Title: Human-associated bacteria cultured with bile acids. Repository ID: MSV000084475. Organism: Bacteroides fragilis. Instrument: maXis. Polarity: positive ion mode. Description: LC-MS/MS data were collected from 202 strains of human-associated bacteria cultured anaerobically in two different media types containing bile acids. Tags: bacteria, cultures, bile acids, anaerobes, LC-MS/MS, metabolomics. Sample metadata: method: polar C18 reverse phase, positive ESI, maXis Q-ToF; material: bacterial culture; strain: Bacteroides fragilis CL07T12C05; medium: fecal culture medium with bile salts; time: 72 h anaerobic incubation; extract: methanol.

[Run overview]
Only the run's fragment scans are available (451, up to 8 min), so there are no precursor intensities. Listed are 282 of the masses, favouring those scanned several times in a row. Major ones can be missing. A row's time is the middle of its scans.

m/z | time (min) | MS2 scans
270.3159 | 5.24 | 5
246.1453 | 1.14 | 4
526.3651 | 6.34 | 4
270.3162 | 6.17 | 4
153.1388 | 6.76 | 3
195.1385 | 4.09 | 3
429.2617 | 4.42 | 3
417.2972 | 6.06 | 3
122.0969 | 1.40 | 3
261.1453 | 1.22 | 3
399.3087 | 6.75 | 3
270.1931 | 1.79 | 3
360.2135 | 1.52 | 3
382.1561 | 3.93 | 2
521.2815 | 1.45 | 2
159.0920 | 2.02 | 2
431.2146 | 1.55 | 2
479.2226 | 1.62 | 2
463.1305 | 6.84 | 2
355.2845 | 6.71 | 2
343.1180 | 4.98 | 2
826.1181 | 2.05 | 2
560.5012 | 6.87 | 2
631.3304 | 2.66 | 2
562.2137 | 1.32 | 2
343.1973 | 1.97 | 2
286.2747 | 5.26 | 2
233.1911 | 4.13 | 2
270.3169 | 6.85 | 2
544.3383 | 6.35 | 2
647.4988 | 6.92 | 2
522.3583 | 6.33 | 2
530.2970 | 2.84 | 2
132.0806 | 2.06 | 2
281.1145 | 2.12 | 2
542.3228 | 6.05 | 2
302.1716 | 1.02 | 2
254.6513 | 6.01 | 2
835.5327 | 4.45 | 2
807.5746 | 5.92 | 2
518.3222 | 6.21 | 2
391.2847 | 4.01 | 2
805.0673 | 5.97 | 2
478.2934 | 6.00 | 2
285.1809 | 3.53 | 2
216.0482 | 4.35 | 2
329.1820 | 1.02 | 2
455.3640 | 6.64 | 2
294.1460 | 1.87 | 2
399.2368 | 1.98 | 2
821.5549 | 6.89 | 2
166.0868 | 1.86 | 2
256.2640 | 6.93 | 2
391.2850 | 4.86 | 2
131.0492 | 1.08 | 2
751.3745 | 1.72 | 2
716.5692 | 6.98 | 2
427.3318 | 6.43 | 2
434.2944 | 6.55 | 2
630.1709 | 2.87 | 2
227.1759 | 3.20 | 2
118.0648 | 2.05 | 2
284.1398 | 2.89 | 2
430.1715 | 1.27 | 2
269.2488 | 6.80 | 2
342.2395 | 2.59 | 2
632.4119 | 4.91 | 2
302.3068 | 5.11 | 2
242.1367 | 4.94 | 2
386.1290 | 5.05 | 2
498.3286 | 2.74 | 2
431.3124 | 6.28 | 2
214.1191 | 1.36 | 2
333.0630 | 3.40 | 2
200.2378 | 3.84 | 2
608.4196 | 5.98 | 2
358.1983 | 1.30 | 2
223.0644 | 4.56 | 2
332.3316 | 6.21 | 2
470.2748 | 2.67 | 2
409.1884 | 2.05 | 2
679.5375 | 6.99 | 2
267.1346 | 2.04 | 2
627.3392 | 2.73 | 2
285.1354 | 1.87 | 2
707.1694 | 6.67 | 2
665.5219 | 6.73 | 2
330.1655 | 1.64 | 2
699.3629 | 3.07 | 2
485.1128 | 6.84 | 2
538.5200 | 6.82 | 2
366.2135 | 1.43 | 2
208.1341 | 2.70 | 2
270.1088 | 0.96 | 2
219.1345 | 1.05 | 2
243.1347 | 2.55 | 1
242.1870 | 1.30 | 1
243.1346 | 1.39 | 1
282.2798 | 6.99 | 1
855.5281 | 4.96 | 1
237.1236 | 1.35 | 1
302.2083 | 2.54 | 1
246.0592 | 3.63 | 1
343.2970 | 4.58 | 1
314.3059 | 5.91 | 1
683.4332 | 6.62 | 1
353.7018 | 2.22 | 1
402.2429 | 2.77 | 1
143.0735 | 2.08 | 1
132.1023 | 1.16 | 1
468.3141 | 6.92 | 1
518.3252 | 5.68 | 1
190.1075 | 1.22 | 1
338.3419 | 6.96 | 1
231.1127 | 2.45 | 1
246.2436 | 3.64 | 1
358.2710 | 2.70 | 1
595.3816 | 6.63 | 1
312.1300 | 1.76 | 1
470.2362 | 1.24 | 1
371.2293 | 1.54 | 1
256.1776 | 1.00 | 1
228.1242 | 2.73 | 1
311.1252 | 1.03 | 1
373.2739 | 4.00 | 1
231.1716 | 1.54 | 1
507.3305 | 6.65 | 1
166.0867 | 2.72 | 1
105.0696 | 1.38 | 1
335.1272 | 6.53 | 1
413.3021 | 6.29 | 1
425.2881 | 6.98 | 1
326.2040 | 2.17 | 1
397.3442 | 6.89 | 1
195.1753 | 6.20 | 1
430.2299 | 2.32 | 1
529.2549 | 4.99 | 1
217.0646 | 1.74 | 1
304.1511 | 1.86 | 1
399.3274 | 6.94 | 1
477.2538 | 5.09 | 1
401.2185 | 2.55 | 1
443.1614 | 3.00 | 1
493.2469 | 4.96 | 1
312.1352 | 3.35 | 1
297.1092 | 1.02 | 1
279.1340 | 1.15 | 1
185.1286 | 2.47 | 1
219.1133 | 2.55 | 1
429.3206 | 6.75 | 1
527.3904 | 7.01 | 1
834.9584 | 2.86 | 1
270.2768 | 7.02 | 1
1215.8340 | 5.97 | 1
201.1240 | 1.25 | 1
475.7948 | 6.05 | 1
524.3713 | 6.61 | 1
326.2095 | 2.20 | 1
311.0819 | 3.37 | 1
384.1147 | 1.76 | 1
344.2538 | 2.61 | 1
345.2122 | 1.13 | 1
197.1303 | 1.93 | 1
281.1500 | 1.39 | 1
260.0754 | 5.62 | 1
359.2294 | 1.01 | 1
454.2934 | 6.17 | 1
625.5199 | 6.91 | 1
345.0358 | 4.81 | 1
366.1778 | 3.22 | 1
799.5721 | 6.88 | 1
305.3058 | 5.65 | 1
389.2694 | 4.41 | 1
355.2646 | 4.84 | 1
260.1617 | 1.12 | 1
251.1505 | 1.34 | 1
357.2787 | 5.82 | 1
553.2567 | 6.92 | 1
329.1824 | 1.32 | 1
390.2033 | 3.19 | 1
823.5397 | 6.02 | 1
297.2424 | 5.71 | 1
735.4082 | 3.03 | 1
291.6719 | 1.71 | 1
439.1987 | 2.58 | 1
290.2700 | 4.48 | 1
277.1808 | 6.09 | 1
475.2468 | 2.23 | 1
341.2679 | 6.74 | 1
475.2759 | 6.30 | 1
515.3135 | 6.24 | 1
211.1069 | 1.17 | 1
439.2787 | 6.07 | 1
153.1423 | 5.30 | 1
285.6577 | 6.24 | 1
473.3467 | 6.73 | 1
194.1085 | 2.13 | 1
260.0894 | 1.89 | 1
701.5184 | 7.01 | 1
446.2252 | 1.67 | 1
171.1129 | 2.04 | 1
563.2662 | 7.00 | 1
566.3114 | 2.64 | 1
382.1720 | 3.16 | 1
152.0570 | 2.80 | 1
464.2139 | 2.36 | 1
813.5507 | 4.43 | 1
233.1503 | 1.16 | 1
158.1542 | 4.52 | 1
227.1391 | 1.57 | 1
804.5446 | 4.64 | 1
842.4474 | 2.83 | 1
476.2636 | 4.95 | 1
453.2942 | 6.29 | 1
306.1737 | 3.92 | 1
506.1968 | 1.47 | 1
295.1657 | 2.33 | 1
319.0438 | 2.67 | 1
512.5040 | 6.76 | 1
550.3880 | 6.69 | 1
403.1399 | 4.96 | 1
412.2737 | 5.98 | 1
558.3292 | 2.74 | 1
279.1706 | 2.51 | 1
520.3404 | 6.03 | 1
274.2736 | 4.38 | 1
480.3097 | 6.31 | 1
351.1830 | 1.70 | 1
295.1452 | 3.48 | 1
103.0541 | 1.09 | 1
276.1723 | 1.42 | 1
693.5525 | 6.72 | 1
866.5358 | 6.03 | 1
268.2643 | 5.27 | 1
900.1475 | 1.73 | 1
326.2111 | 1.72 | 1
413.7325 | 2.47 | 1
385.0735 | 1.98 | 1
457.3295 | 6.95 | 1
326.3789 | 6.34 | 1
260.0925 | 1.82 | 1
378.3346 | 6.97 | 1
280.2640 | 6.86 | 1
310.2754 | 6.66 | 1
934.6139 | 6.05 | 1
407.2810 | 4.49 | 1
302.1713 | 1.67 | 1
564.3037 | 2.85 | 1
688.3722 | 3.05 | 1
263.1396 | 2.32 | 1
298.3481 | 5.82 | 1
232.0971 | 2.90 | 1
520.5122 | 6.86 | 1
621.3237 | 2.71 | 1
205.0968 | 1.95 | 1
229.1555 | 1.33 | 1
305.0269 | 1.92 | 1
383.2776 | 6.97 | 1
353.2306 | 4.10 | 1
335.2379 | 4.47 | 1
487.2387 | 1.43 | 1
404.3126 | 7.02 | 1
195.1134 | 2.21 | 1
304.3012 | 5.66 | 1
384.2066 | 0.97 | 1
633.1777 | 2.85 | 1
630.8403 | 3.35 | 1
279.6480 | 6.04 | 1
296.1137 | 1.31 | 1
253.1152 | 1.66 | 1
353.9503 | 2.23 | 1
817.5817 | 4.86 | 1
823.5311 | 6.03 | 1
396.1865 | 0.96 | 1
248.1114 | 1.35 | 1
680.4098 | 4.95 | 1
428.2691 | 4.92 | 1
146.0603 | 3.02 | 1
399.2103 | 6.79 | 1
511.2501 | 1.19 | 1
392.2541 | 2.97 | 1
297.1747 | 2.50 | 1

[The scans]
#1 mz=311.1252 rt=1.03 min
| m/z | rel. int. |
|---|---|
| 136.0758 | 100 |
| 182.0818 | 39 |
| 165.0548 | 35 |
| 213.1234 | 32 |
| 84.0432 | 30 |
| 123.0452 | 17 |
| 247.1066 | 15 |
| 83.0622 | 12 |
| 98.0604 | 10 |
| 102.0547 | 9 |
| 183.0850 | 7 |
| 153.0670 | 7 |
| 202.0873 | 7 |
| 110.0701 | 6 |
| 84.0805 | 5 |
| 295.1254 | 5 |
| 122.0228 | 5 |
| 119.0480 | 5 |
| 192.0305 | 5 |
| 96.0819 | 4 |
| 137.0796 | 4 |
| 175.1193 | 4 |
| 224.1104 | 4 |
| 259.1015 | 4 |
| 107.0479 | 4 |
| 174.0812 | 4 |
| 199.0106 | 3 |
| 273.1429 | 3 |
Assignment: [M+H]+ of C14H18N2O6; a weak lead is Glutamyltyrosine, NC(CCC(=O)NC(Cc1ccc(O)cc1)C(=O)O)C(=O)O or something close to it. Class: Carboxylic acids and derivatives.
Peak formulas, by exact mass:
247.1066 = C13H15N2O3+ (loss of CH2O2 + H2O)
213.1234 = C10H17N2O3+ (loss of C4H2O3)
202.0873 = C12H12NO2+
182.0818 = C9H12NO3+
165.0548 = C9H9O3+
153.0670 = C7H9N2O2+
136.0758 = C8H10NO+
122.0228 = C6H4NO2+
102.0547 = C4H8NO2+
98.0604 = C5H8NO+
84.0805 = C5H10N+
Chance of each structure for C14H18N2O6 [M+H]+:
24% Glutamyltyrosine, NC(CCC(=O)NC(Cc1ccc(O)cc1)C(=O)O)C(=O)O
15% alpha-Glutamyl-Tyrosine, NC(CCC(=O)O)C(=O)NC(Cc1ccc(O)cc1)C(=O)O
8% tyrosylglutamic acid, NC(Cc1ccc(O)cc1)C(=O)NC(CCC(=O)O)C(=O)O
53% other

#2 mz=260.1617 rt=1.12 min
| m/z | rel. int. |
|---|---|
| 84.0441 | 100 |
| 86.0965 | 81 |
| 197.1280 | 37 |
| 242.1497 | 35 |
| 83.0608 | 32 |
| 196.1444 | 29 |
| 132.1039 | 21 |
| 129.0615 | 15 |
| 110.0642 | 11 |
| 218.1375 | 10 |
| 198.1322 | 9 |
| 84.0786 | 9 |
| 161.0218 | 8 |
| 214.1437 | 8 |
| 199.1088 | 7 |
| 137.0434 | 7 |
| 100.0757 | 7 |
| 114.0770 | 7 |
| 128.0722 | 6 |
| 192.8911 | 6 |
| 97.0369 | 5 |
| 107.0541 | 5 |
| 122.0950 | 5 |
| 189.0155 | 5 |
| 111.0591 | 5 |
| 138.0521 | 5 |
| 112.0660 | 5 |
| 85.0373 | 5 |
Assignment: [M+H]+ of C11H21N3O4; a weak lead is Gln-Leu, CC(C)CC(NC(=O)C(N)CCC(N)=O)C(=O)O or something close to it. Class: Carboxylic acids and derivatives.
Peak formulas, by exact mass:
242.1497 = C11H20N3O3+ (loss of H2O)
199.1088 = C9H15N2O3+ (loss of C2H7NO)
197.1280 = C10H17N2O2+ (loss of CH5NO2)
196.1444 = C10H18N3O+ (loss of CH2O2 + H2O)
100.0757 = C5H10NO+
86.0965 = C5H12N+
84.0441 = C4H6NO+
83.0608 = C4H7N2+

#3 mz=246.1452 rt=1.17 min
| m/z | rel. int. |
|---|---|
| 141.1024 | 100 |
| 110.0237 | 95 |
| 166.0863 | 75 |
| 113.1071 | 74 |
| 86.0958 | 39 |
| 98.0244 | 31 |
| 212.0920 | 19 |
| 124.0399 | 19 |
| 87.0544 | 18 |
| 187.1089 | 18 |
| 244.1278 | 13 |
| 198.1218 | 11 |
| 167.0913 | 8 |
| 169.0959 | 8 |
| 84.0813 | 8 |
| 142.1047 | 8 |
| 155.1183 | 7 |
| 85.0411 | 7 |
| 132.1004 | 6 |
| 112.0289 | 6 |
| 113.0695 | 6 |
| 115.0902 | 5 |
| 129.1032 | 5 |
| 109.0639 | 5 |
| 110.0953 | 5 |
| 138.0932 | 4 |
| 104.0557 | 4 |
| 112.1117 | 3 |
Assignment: [M+H]+ of C10H19N3O4; a weak lead is Asn-Leu, CC(C)CC(NC(=O)C(N)CC(N)=O)C(=O)O or something close to it. Class: Carboxylic acids and derivatives.
Peak formulas, by exact mass:
187.1089 = C8H15N2O3+ (loss of C2H5NO)
166.0863 = C9H12NO2+
155.1183 = C8H15N2O+ (loss of C2H5NO3)
141.1024 = C7H13N2O+
129.1032 = C6H13N2O+
124.0399 = C6H6NO2+
113.1071 = C6H13N2+
110.0237 = C5H4NO2+
98.0244 = C4H4NO2+
86.0958 = C5H12N+
84.0813 = C5H10N+

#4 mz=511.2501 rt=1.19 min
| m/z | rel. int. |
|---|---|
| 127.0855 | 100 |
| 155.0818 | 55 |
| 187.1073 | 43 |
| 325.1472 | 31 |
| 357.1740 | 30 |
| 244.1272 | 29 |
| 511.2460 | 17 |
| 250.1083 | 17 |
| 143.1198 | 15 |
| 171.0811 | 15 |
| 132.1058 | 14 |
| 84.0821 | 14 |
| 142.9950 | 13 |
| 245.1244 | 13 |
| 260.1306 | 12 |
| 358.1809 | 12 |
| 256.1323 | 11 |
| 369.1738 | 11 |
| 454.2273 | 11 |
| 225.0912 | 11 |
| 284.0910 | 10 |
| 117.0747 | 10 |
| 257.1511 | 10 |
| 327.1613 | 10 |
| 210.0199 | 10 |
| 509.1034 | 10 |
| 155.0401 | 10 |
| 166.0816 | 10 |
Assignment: [M+H]+ of C22H34N6O8; a weak lead is CC(NC(=O)C1CCCN1C(=O)CNC(=O)C1CC(O)CN1C(=O)C1CCCN1C(=O)CN)C(=O)O or something close to it. Class: Polypeptides. A better scan would help confirm this.
Peak formulas, by exact mass:
511.2460 = C22H35N6O8+ precursor
454.2273 = C20H32N5O7+ (loss of C2H3NO)
369.1738 = C11H25N6O8+
357.1740 = C10H25N6O8+
325.1472 = C9H21N6O7+
284.0910 = C13H16O7+•
260.1306 = C18H16N2+•
245.1244 = C9H17N4O4+
244.1272 = C8H16N6O3+•
225.0912 = C15H13O2+
187.1073 = C8H15N2O3+
171.0811 = C12H11O+
166.0816 = C4H12N3O4+
155.0818 = C7H11N2O2+
Chance of each structure for C22H34N6O8 [M+H]+:
36% CC(NC(=O)C1CCCN1C(=O)CNC(=O)C1CC(O)CN1C(=O)C1CCCN1C(=O)CN)C(=O)O
64% other

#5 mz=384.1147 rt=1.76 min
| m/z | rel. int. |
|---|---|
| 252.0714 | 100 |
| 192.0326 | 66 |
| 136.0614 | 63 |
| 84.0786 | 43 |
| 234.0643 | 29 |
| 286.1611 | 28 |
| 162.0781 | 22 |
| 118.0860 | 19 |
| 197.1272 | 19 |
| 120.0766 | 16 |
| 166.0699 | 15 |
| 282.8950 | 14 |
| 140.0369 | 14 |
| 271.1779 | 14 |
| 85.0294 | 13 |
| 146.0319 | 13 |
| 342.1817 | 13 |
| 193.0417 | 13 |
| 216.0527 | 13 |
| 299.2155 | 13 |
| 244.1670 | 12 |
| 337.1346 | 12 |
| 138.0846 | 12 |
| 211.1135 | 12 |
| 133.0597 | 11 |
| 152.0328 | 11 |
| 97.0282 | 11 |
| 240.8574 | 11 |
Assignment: [M+H]+ of C14H17N5O8; best candidate, uncertain: S-N6-succinyladenosine, O=C(O)CC(Nc1ncnc2c1ncn2C1OC(CO)C(O)C1O)C(=O)O.
Peak formulas, by exact mass:
252.0714 = C8H14NO8+
234.0643 = C11H10N2O4+•
216.0527 = C9H6N5O2+
197.1272 = C8H15N5O+•
162.0781 = C7H8N5+
152.0328 = C5H4N4O2+•
120.0766 = C3H10N3O2+
118.0860 = C5H12NO2+
97.0282 = C5H5O2+
85.0294 = C4H5O2+
Chance of each structure for C14H17N5O8 [M+H]+:
67% S-N6-succinyladenosine, O=C(O)CC(Nc1ncnc2c1ncn2C1OC(CO)C(O)C1O)C(=O)O
5% Nc1nc2c(c(=O)[nH]1)n(CC=CC(=O)O)c(=O)n2C1OC(CO)C(O)C1O
28% other

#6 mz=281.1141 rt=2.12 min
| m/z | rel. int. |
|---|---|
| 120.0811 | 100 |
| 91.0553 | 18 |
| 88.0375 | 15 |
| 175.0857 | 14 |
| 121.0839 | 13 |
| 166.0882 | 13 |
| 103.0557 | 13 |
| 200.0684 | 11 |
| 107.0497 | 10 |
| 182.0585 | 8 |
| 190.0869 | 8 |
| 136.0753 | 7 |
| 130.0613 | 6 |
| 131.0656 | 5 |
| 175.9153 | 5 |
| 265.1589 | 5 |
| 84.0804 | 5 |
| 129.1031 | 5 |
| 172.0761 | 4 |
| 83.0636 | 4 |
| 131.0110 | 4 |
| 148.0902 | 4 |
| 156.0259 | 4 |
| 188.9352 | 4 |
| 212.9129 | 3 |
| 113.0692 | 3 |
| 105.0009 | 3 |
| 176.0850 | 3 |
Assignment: [M+H]+ of C13H16N2O5: Asp-Phe, NC(CC(=O)O)C(=O)NC(Cc1ccccc1)C(=O)O, or an isomer much like it. Class: Carboxylic acids and derivatives.
Peak formulas, by exact mass:
200.0684 = C9H12O5+•
190.0869 = C11H12NO2+ (loss of C2H5NO3)
175.0857 = C10H11N2O+
172.0761 = C11H10NO+
136.0753 = C8H10NO+
129.1031 = C6H13N2O+
120.0811 = C8H10N+
107.0497 = C7H7O+
84.0804 = C5H10N+

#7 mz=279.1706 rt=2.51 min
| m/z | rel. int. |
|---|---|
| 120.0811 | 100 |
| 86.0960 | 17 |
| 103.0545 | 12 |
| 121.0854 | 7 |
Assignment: [M+H]+ of C15H22N2O3; a weak lead is H-Phe-Leu-OH, CC(C)CC(NC(=O)C(N)Cc1ccccc1)C(=O)O or something close to it. Class: Carboxylic acids and derivatives.
Peak formulas, by exact mass:
120.0811 = C8H10N+
103.0545 = C8H7+
86.0960 = C5H12N+

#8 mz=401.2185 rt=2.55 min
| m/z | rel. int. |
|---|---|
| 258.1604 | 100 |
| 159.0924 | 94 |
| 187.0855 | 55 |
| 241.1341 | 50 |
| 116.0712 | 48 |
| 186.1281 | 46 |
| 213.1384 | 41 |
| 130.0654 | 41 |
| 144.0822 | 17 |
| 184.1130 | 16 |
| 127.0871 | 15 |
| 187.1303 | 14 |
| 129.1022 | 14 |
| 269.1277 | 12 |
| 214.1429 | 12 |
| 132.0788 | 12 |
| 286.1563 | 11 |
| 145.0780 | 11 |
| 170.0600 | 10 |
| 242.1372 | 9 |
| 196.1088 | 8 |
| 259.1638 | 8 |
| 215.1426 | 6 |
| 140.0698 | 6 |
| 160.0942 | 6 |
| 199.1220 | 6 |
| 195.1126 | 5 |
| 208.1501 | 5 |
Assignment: Likely CC(C)C(NC(=O)C(N)Cc1c[nH]c2ccccc12)C(=O)N1CCCC1C(=O)O or a close isomer (C21H28N4O4, [M+H]+). Class: Carboxylic acids and derivatives.
Peak formulas, by exact mass:
286.1563 = C16H20N3O2+
269.1277 = C16H17N2O2+
258.1604 = C15H20N3O+
241.1341 = C15H17N2O+
213.1384 = C14H17N2+
199.1220 = C13H15N2+
196.1088 = C9H14N3O2+
195.1126 = C10H15N2O2+
186.1281 = C13H16N+
184.1130 = C13H14N+
170.0600 = C11H8NO+
159.0924 = C10H11N2+
130.0654 = C9H8N+
129.1022 = C6H13N2O+
127.0871 = C6H11N2O+
116.0712 = C5H10NO2+

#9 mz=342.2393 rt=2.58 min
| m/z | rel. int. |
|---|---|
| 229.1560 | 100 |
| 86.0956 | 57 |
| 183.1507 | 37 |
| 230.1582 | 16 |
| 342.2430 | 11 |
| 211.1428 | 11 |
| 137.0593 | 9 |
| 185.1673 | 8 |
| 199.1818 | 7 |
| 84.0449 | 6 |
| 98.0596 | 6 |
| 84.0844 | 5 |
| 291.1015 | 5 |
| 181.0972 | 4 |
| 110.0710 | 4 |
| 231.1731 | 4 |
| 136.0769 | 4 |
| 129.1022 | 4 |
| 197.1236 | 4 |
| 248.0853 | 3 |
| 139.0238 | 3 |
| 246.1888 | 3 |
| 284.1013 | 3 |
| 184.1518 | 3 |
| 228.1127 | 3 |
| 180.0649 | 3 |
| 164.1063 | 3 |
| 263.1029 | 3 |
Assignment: Likely diprotin A, CCC(C)C(N)C(=O)N1CCCC1C(=O)NC(C(=O)O)C(C)CC or a close isomer (C17H31N3O4, [M+H]+). Class: Carboxylic acids and derivatives.
Peak formulas, by exact mass:
342.2430 = C17H32N3O4+ precursor
229.1560 = C11H21N2O3+
199.1818 = C11H23N2O+
181.0972 = C9H13N2O2+
137.0593 = C8H9O2+
98.0596 = C5H8NO+
86.0956 = C5H12N+
84.0449 = C4H6NO+
Chance of each structure for C17H31N3O4 [M+H]+:
31% diprotin A, CCC(C)C(N)C(=O)N1CCCC1C(=O)NC(C(=O)O)C(C)CC
6% Leu-Pro-Ile, CCC(C)C(NC(=O)C1CCCN1C(=O)C(N)CC(C)C)C(=O)O
4% Ile-Pro-Leu, CCC(C)C(N)C(=O)N1CCCC1C(=O)NC(CC(C)C)C(=O)O
3% Leu-Pro-Leu, CC(C)CC(N)C(=O)N1CCCC1C(=O)NC(CC(C)C)C(=O)O
56% other

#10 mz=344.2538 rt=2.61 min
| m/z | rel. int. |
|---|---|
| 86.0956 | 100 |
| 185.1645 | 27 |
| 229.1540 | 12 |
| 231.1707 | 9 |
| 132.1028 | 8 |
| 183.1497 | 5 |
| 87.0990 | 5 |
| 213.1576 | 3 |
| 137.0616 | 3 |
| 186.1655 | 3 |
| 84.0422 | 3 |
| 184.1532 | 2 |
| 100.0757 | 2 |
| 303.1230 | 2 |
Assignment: [M+H]+ of C17H33N3O4; a weak lead is Leu-Val-Ile, CCC(C)C(NC(=O)C(NC(=O)C(N)CC(C)C)C(C)C)C(=O)O or something close to it.
Peak formulas, by exact mass:
231.1707 = C11H23N2O3+
229.1540 = C11H21N2O3+
185.1645 = C10H21N2O+
183.1497 = C10H19N2O+
132.1028 = C6H14NO2+
86.0956 = C5H12N+

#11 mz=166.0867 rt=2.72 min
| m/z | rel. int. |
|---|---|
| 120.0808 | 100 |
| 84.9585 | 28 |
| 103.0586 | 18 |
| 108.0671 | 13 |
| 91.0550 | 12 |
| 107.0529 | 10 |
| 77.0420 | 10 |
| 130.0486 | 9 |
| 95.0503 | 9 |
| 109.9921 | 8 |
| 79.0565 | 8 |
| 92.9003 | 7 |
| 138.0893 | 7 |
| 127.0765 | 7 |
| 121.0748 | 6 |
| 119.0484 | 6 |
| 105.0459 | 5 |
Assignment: [M+H]+ of C9H11NO2, probably Phenylalanine, NC(Cc1ccccc1)C(=O)O. Class: Carboxylic acids and derivatives. A better scan would help confirm this.
Peak formulas, by exact mass:
120.0808 = C8H10N+ phenylalanine immonium
119.0484 = C8H7O+ (loss of CH5NO)
91.0550 = C7H7+ benzyl/tropylium
Chance of each structure for C9H11NO2 [M+H]+:
84% Phenylalanine, NC(Cc1ccccc1)C(=O)O
16% other

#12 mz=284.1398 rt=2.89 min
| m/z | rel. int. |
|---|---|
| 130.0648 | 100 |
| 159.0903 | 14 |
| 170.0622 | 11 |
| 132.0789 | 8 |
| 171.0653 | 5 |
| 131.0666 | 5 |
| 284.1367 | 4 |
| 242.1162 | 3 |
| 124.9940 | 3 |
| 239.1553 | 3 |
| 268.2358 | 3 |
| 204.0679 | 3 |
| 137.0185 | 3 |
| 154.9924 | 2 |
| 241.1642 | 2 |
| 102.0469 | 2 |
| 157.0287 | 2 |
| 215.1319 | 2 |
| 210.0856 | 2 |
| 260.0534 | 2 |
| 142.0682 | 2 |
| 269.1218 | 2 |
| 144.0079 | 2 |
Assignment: [M+H]+ of C16H17N3O2: cyclo(L-Trp-L-Pro), O=C1NC(Cc2c[nH]c3ccccc23)C(=O)N2CCCC12, or an isomer much like it. Class: Carboxylic acids and derivatives. A better scan would help confirm this.
Peak formulas, by exact mass:
284.1367 = C16H18N3O2+ precursor
130.0648 = C9H8N+

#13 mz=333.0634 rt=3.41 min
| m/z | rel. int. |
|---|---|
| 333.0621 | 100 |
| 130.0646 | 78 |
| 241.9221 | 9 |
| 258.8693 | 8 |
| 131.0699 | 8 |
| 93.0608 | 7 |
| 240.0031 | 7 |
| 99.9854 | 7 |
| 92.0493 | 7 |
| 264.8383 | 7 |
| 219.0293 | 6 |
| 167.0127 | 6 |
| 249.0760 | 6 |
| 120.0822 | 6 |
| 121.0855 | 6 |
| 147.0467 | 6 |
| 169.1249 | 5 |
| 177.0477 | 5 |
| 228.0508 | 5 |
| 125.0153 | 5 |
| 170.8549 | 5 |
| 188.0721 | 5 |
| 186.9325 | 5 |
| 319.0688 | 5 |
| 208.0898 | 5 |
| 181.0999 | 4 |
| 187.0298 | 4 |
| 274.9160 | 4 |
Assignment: Likely Sulfadimethoxine, COc1cc(NS(=O)(=O)c2ccc(N)cc2)nc(OC)n1 or a close isomer (C12H14N4O4S, [M+Na]+). This ion alone may not settle the call.
Peak formulas, by exact mass:
333.0621 = C12H14N4NaO4S+ precursor
208.0898 = C10H14N3S+
187.0298 = C8H8N2NaS+
177.0477 = C9H9N2S+
147.0467 = C6H11O2S+
130.0646 = C9H8N+
125.0153 = C3H6N2NaS+
99.9854 = C3H2NOS+
92.0493 = C6H6N+

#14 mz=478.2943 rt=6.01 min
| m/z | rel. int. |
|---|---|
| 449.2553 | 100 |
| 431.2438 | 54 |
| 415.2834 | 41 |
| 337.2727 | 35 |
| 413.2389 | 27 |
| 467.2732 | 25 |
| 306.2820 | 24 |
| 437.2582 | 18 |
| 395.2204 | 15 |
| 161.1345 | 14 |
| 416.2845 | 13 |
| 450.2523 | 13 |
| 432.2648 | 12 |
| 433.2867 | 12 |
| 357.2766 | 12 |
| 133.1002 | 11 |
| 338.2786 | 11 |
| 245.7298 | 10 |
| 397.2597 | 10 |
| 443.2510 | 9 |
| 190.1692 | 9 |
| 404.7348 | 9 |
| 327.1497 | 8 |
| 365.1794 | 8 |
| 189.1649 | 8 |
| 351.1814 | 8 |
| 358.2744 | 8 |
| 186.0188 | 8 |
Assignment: Level 3: LPE 18:2 | C23H44NO7P | [M+H]+.
Peak formulas, by exact mass:
431.2438 = C21H38NO6P+•
395.2204 = C18H36O7P+ (loss of C5H9N)
337.2727 = C21H37O3+
189.1649 = C14H21+

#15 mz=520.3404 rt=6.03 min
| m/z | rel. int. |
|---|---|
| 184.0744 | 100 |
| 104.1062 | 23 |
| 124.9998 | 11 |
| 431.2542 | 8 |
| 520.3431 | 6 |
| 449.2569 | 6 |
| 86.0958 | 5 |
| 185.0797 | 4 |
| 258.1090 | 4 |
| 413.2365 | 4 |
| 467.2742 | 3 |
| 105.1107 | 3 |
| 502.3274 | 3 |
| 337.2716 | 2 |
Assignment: lysophosphatidylcholine; LPC 18:2; C26H50NO7P; [M+H]+.
Peak formulas, by exact mass:
520.3431 = C26H51NO7P+ precursor
431.2542 = C22H40O6P+ (loss of C4H11NO)
258.1090 = C8H21NO6P+
184.0744 = C5H15NO4P+
124.9998 = C2H6O4P+
104.1062 = C5H14NO+
86.0958 = C5H12N+

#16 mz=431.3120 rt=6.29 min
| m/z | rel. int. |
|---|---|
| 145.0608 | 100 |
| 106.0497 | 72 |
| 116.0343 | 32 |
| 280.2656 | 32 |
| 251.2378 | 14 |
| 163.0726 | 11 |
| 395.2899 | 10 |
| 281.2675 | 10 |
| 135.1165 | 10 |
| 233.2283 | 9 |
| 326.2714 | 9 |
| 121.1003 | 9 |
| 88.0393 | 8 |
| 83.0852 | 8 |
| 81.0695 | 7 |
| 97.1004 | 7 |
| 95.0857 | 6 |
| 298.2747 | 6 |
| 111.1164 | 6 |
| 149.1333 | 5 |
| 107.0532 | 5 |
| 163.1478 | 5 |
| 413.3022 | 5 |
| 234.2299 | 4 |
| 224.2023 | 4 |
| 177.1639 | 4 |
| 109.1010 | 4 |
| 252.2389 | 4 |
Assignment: [M+H]+ of C22H42N2O6; a weak lead is N-3-hydroxy-13-methyl-hexadecanoyl glycyl-serine, CC(C)CCCCCCCCCCCC(O)CC(=O)NCC(=O)NC(CO)C(=O)O or something close to it. Class: Carboxylic acids and derivatives.
Peak formulas, by exact mass:
413.3022 = C22H41N2O5+ (loss of H2O)
395.2899 = C22H39N2O4+ (loss of 2 H2O)
298.2747 = C18H36NO2+
251.2378 = C17H31O+
224.2023 = C14H26NO+
163.1478 = C12H19+
149.1333 = C11H17+
145.0608 = C5H9N2O3+
135.1165 = C10H15+
121.1003 = C9H13+
116.0343 = C4H6NO3+
111.1164 = C8H15+
106.0497 = C3H8NO3+
97.1004 = C7H13+
95.0857 = C7H11+
88.0393 = C3H6NO2+
83.0852 = C6H11+
81.0695 = C6H9+

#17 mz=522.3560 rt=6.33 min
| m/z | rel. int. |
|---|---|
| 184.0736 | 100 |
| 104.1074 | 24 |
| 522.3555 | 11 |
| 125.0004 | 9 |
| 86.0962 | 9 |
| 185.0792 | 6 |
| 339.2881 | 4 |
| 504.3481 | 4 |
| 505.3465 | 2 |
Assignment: LPC 18:1, C26H52NO7P, [M+H]+; lysophosphatidylcholine by its class-specific fragments.
Peak formulas, by exact mass:
522.3555 = C26H53NO7P+ precursor
184.0736 = C5H15NO4P+
125.0004 = C2H6O4P+
104.1074 = C5H14NO+
86.0962 = C5H12N+

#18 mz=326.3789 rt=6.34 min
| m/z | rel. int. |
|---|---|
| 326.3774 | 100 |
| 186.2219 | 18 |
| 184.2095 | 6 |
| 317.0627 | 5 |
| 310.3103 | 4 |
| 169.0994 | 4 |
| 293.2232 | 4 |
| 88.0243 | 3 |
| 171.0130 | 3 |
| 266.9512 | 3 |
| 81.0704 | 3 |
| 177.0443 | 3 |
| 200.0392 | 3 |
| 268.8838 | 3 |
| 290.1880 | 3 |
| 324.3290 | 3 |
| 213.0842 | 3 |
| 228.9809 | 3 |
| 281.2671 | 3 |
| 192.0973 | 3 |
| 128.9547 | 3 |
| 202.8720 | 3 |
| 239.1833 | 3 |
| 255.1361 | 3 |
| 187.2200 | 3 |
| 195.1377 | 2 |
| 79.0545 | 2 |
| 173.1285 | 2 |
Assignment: [M]+ of C22H48N; a weak lead is Didecyl-dimethylammonium, CCCCCCCCCC[N+](C)(C)CCCCCCCCCC or something close to it.

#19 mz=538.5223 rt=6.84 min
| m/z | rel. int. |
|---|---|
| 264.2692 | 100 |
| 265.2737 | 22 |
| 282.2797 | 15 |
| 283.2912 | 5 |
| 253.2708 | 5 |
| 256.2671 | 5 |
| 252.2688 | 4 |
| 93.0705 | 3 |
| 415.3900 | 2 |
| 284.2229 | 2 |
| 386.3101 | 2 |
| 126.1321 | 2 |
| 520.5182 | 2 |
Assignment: Cer 18:1;O2/16:0, C34H67NO3, [M+H]+; ceramide by its class-specific fragments. Double-bond positions are not determined.
Peak formulas, by exact mass:
282.2797 = C18H36NO+
264.2692 = C18H34N+

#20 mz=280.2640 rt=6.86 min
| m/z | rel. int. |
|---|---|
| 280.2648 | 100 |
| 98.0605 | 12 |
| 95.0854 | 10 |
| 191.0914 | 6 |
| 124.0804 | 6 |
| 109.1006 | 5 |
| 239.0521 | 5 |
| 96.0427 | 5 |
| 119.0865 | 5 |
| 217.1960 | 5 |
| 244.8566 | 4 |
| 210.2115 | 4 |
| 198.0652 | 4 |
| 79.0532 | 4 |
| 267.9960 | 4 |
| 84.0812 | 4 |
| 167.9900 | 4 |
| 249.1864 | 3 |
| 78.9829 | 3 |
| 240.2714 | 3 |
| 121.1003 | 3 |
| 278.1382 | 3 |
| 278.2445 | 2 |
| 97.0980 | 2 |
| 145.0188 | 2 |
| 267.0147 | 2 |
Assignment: A weak lead: FA 18:2 amide, C18H33NO, [M+H]+.

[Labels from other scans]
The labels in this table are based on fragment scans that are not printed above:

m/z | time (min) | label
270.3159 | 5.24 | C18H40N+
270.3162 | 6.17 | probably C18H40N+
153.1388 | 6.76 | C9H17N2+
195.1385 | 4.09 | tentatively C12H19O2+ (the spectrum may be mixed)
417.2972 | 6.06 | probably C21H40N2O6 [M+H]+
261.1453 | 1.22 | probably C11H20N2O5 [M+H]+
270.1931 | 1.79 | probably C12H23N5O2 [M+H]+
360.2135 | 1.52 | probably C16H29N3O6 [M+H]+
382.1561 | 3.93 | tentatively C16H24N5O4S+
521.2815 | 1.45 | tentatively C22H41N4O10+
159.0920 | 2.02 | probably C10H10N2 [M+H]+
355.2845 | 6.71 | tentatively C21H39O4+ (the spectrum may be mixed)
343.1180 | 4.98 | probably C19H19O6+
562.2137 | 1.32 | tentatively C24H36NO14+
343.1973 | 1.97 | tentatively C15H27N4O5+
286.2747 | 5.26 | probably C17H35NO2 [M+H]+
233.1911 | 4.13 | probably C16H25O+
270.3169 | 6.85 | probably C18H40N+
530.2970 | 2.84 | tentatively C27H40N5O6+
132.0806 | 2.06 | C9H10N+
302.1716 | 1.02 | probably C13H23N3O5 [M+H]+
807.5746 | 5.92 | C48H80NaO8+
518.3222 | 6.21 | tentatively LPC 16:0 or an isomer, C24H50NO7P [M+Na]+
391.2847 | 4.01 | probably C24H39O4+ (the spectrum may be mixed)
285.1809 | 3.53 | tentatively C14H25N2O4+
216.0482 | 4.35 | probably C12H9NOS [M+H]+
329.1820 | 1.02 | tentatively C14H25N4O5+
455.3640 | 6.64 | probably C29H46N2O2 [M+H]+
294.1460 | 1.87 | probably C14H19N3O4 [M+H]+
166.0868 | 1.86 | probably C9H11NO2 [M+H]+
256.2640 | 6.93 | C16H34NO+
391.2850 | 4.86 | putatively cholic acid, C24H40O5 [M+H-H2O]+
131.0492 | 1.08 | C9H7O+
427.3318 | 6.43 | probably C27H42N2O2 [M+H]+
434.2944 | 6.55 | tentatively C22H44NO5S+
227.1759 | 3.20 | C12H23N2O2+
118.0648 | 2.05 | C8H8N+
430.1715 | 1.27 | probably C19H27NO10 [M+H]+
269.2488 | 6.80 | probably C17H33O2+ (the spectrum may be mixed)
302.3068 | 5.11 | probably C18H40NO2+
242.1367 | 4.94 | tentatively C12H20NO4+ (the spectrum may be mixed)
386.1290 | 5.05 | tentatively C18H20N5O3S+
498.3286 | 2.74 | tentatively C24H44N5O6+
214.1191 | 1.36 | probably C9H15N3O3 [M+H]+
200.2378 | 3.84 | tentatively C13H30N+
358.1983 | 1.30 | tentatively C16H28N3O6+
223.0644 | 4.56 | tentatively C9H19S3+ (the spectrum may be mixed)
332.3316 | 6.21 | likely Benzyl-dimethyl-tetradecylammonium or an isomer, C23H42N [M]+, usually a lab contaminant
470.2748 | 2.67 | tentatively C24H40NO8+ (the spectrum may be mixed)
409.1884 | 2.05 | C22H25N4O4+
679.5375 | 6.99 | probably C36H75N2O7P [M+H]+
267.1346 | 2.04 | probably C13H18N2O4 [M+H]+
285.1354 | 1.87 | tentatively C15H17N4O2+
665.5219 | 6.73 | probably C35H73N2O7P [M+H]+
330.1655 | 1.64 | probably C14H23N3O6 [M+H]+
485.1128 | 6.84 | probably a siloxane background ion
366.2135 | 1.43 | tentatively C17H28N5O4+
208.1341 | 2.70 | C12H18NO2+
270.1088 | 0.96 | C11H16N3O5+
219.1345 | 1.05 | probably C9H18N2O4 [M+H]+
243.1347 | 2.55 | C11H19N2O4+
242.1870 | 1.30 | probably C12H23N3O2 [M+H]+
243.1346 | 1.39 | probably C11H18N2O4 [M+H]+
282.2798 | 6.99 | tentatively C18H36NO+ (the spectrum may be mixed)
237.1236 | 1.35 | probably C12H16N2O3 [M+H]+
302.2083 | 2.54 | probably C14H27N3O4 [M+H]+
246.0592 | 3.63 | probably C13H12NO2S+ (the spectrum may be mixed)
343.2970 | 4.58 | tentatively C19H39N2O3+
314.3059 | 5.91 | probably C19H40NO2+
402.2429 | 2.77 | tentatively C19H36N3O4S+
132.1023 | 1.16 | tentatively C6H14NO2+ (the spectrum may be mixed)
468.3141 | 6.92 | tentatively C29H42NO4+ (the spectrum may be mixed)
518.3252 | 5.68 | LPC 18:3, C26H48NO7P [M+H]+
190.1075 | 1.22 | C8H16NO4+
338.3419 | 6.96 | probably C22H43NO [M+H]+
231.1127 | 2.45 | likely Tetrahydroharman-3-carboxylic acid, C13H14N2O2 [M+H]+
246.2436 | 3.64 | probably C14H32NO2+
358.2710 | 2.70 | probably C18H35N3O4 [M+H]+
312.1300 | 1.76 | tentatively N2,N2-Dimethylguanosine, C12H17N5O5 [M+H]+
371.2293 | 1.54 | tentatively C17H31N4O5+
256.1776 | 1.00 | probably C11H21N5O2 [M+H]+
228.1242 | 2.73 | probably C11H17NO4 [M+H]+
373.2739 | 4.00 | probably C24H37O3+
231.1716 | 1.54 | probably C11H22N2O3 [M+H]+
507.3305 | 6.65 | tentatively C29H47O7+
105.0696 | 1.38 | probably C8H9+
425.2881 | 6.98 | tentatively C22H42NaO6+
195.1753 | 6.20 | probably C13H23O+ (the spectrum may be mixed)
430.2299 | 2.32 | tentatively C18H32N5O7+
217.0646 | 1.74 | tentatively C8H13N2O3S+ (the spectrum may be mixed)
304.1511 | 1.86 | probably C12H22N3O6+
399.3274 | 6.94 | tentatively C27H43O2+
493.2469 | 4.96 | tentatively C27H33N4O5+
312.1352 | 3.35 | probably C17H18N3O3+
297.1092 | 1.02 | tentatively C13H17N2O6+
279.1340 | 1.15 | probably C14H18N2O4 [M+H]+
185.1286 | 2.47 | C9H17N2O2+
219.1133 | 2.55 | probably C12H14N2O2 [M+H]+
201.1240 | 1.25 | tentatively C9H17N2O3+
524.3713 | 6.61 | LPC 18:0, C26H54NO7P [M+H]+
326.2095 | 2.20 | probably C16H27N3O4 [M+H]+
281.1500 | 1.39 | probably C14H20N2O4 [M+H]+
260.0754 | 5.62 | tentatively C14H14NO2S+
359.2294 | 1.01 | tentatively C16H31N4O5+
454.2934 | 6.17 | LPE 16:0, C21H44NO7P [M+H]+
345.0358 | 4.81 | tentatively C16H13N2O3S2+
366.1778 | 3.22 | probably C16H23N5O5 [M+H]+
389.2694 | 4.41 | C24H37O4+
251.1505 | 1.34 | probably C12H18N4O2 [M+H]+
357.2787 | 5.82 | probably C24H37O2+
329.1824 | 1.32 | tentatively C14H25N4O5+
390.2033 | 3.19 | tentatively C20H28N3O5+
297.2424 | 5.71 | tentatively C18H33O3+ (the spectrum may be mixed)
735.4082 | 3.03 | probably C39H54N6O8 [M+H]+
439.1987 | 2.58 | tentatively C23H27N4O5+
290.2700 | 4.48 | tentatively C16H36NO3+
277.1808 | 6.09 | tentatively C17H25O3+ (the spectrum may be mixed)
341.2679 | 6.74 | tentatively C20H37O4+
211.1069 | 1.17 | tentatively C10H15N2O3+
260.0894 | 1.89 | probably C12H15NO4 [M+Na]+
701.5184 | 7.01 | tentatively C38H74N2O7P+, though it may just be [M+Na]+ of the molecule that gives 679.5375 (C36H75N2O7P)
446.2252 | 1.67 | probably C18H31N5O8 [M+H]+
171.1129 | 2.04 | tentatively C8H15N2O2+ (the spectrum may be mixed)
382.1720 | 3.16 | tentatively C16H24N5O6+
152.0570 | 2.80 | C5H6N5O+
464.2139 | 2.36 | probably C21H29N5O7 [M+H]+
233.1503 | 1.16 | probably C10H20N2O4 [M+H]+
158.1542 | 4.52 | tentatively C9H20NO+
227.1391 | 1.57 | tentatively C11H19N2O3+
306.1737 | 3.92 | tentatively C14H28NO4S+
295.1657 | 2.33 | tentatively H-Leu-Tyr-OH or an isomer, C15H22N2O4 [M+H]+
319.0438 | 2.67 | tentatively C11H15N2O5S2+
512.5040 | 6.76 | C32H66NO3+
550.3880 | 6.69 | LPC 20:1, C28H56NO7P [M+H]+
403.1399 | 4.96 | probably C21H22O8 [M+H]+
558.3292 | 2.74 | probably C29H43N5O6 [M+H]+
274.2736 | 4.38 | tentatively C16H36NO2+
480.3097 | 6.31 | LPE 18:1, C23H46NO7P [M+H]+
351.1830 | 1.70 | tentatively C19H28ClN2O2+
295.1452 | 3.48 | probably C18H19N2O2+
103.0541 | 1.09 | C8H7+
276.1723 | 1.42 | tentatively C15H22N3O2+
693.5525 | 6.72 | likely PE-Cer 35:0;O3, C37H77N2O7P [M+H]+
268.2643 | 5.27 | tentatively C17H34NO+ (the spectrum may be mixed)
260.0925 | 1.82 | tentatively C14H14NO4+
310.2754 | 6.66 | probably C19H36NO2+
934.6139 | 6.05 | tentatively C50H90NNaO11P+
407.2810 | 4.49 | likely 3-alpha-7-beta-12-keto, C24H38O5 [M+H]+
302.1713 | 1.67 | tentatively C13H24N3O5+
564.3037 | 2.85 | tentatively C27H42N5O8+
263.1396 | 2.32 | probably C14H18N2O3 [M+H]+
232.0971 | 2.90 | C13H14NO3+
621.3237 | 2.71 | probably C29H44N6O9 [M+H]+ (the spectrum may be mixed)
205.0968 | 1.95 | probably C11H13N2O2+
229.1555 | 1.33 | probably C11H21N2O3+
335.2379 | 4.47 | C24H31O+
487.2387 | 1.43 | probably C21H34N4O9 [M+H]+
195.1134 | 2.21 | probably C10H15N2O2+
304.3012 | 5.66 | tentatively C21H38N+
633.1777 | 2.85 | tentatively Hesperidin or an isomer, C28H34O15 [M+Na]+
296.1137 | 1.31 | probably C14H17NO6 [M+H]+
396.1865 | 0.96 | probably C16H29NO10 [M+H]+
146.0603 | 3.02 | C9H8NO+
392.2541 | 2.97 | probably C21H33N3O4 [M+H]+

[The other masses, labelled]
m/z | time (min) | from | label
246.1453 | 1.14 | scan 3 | tentatively Asn-Leu or an isomer, C10H19N3O4 [M+H]+
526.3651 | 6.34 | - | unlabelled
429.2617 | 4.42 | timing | probably [M+Na]+ of the molecule that gives 407.2810 (likely 3-alpha-7-beta-12-keto)
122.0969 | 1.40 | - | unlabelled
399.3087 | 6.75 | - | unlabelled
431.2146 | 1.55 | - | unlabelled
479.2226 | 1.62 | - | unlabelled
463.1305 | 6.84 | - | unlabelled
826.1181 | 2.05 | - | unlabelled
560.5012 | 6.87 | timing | probably [M+Na]+ of the molecule that gives 538.5200 (Cer 18:1;O2/16:0)
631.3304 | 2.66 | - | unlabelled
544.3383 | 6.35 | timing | probably [M+Na]+ of the molecule that gives 522.3583 (LPC 18:1)
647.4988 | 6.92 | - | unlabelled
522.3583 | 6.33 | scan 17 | LPC 18:1, C26H52NO7P [M+H]+
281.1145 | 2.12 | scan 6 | Asp-Phe or an isomer, C13H16N2O5 [M+H]+
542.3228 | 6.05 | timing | probably [M+Na]+ of the molecule that gives 520.3404 (LPC 18:2)
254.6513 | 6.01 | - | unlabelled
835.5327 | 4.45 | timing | probably [2M+Na]+ of the molecule that gives 407.2810 (likely 3-alpha-7-beta-12-keto)
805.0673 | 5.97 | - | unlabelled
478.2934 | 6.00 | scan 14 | LPE 18:2, C23H44NO7P [M+H]+
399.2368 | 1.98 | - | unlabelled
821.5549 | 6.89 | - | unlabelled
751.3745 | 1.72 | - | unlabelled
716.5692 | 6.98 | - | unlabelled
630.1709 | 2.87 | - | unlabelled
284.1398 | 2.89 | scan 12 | likely cyclo(L-Trp-L-Pro) or an isomer, C16H17N3O2 [M+H]+
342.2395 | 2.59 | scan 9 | likely diprotin A or an isomer, C17H31N3O4 [M+H]+
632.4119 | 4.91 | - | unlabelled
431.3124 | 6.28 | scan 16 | tentatively N-3-hydroxy-13-methyl-hexadecanoyl glycyl-serine or an isomer, C22H42N2O6 [M+H]+
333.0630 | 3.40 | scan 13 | likely Sulfadimethoxine or an isomer, C12H14N4O4S [M+Na]+, often an added standard
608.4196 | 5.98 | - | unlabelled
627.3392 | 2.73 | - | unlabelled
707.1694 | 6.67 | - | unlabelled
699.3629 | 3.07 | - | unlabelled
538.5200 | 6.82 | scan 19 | Cer 18:1;O2/16:0, C34H67NO3 [M+H]+
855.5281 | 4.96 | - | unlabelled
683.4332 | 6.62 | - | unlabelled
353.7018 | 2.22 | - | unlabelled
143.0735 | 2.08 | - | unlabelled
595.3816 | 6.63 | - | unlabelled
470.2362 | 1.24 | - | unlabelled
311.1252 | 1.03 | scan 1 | tentatively Glutamyltyrosine or an isomer, C14H18N2O6 [M+H]+
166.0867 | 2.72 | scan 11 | likely Phenylalanine, C9H11NO2 [M+H]+
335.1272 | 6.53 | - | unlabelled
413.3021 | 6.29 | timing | probably [M+H-H2O]+ of the molecule that gives 431.3124 (C22H42N2O6)
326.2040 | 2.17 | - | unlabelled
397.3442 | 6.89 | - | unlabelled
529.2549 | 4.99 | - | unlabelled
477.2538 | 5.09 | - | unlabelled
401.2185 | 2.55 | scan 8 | likely CC(C)C(NC(=O)C(N)Cc1c[nH]c2ccccc12)C(=O)N1CCCC1C(=O)O or an isomer, C21H28N4O4 [M+H]+
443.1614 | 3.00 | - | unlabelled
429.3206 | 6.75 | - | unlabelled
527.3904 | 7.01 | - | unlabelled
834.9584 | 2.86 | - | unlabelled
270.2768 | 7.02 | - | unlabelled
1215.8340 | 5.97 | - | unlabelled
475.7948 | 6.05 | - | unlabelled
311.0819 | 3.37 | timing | probably [M+H]+ of the molecule that gives 333.0630 (likely Sulfadimethoxine or an isomer), often an added standard
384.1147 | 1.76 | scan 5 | tentatively S-N6-succinyladenosine, C14H17N5O8 [M+H]+
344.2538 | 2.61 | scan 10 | tentatively Leu-Val-Ile or an isomer, C17H33N3O4 [M+H]+
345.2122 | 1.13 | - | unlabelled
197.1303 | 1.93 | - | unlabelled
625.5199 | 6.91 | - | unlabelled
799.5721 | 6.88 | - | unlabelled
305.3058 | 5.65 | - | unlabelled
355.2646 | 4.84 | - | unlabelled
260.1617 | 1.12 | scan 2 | tentatively Gln-Leu or an isomer, C11H21N3O4 [M+H]+
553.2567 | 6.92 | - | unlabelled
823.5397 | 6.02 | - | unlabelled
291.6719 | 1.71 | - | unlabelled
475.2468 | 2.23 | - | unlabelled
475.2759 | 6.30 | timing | probably [M+2Na-H]+ of the molecule that gives 431.3124 (C22H42N2O6)
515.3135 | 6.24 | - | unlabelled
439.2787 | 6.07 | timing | probably [M+Na]+ of the molecule that gives 417.2972 (C21H40N2O6)
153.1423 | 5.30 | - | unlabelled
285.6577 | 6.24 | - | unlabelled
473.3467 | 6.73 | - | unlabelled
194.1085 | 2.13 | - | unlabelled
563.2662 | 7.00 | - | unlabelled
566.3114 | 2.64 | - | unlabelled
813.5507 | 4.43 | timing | probably [2M+H]+ of the molecule that gives 407.2810 (likely 3-alpha-7-beta-12-keto)
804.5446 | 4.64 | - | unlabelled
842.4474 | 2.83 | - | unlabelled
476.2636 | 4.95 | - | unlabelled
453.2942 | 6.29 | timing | probably [M+Na]+ of the molecule that gives 431.3124 (C22H42N2O6)
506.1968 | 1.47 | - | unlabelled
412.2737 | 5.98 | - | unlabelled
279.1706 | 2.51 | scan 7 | tentatively H-Phe-Leu-OH or an isomer, C15H22N2O3 [M+H]+
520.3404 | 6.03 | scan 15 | LPC 18:2, C26H50NO7P [M+H]+
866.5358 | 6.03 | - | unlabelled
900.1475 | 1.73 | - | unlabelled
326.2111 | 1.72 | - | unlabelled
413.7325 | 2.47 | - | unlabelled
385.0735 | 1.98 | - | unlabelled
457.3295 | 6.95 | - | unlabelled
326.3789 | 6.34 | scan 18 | tentatively Didecyl-dimethylammonium or an isomer, C22H48N [M]+, usually a lab contaminant
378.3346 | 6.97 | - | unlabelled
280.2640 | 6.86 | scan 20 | tentatively FA 18:2 amide, C18H33NO [M+H]+
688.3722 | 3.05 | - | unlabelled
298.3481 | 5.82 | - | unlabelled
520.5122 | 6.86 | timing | probably [M+H-H2O]+ of the molecule that gives 538.5200 (Cer 18:1;O2/16:0)
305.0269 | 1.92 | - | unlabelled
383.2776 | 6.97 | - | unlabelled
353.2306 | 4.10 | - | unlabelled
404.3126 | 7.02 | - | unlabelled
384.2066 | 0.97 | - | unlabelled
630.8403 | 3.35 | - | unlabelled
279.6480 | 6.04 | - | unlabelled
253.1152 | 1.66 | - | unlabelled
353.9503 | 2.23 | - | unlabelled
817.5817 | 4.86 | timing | probably [2M+H]+ of the molecule that gives 391.2850 (putatively cholic acid)
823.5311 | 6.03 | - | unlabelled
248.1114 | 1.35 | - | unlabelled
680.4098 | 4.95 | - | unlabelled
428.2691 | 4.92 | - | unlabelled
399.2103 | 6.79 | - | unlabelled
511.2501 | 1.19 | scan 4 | tentatively CC(NC(=O)C1CCCN1C(=O)CNC(=O)C1CC(O)CN1C(=O)C1CCCN1C(=O)CN)C(=O)O or an isomer, C22H34N6O8 [M+H]+
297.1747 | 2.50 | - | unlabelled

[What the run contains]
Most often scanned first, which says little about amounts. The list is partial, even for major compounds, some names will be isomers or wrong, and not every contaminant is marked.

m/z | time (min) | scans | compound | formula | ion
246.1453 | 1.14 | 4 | tentatively Asn-Leu or an isomer | C10H19N3O4 | [M+H]+
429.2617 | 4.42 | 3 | likely 3-alpha-7-beta-12-keto | C24H38O5 | probably [M+Na]+
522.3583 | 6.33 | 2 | LPC 18:1 | C26H52NO7P | [M+H]+
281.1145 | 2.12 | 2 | Asp-Phe or an isomer | C13H16N2O5 | [M+H]+
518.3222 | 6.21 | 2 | tentatively LPC 16:0 or an isomer | C24H50NO7P | [M+Na]+
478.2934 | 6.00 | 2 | LPE 18:2 | C23H44NO7P | [M+H]+
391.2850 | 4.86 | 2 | putatively cholic acid | C24H40O5 | [M+H-H2O]+
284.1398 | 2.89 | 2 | likely cyclo(L-Trp-L-Pro) or an isomer | C16H17N3O2 | [M+H]+
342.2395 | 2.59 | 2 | likely diprotin A or an isomer | C17H31N3O4 | [M+H]+
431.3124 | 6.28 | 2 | tentatively N-3-hydroxy-13-methyl-hexadecanoyl glycyl-serine or an isomer | C22H42N2O6 | [M+H]+
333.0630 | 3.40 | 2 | likely Sulfadimethoxine or an isomer, often an added standard | C12H14N4O4S | [M+Na]+
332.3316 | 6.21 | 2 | likely Benzyl-dimethyl-tetradecylammonium or an isomer, usually a lab contaminant | C23H42N | [M]+
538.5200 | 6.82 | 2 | Cer 18:1;O2/16:0 | C34H67NO3 | [M+H]+
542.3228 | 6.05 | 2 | LPC 18:2 | C26H50NO7P | probably [M+Na]+
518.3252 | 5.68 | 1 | LPC 18:3 | C26H48NO7P | [M+H]+
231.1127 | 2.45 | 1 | likely Tetrahydroharman-3-carboxylic acid | C13H14N2O2 | [M+H]+
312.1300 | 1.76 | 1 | tentatively N2,N2-Dimethylguanosine | C12H17N5O5 | [M+H]+
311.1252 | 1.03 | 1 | tentatively Glutamyltyrosine or an isomer | C14H18N2O6 | [M+H]+
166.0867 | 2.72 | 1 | likely Phenylalanine | C9H11NO2 | [M+H]+
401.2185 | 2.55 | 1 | likely CC(C)C(NC(=O)C(N)Cc1c[nH]c2ccccc12)C(=O)N1CCCC1C(=O)O or an isomer | C21H28N4O4 | [M+H]+
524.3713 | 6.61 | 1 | LPC 18:0 | C26H54NO7P | [M+H]+
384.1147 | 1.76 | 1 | tentatively S-N6-succinyladenosine | C14H17N5O8 | [M+H]+
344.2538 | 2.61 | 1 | tentatively Leu-Val-Ile or an isomer | C17H33N3O4 | [M+H]+
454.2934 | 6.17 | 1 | LPE 16:0 | C21H44NO7P | [M+H]+
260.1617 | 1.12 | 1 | tentatively Gln-Leu or an isomer | C11H21N3O4 | [M+H]+
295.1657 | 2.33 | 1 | tentatively H-Leu-Tyr-OH or an isomer | C15H22N2O4 | [M+H]+
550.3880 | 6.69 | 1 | LPC 20:1 | C28H56NO7P | [M+H]+
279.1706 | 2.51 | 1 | tentatively H-Phe-Leu-OH or an isomer | C15H22N2O3 | [M+H]+
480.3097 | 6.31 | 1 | LPE 18:1 | C23H46NO7P | [M+H]+
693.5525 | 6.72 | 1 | likely PE-Cer 35:0;O3 | C37H77N2O7P | [M+H]+
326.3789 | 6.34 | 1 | tentatively Didecyl-dimethylammonium or an isomer, usually a lab contaminant | C22H48N | [M]+
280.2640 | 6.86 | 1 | tentatively FA 18:2 amide | C18H33NO | [M+H]+
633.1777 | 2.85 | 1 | tentatively Hesperidin or an isomer | C28H34O15 | [M+Na]+
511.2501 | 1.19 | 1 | tentatively CC(NC(=O)C1CCCN1C(=O)CNC(=O)C1CC(O)CN1C(=O)C1CCCN1C(=O)CN)C(=O)O or an isomer | C22H34N6O8 | [M+H]+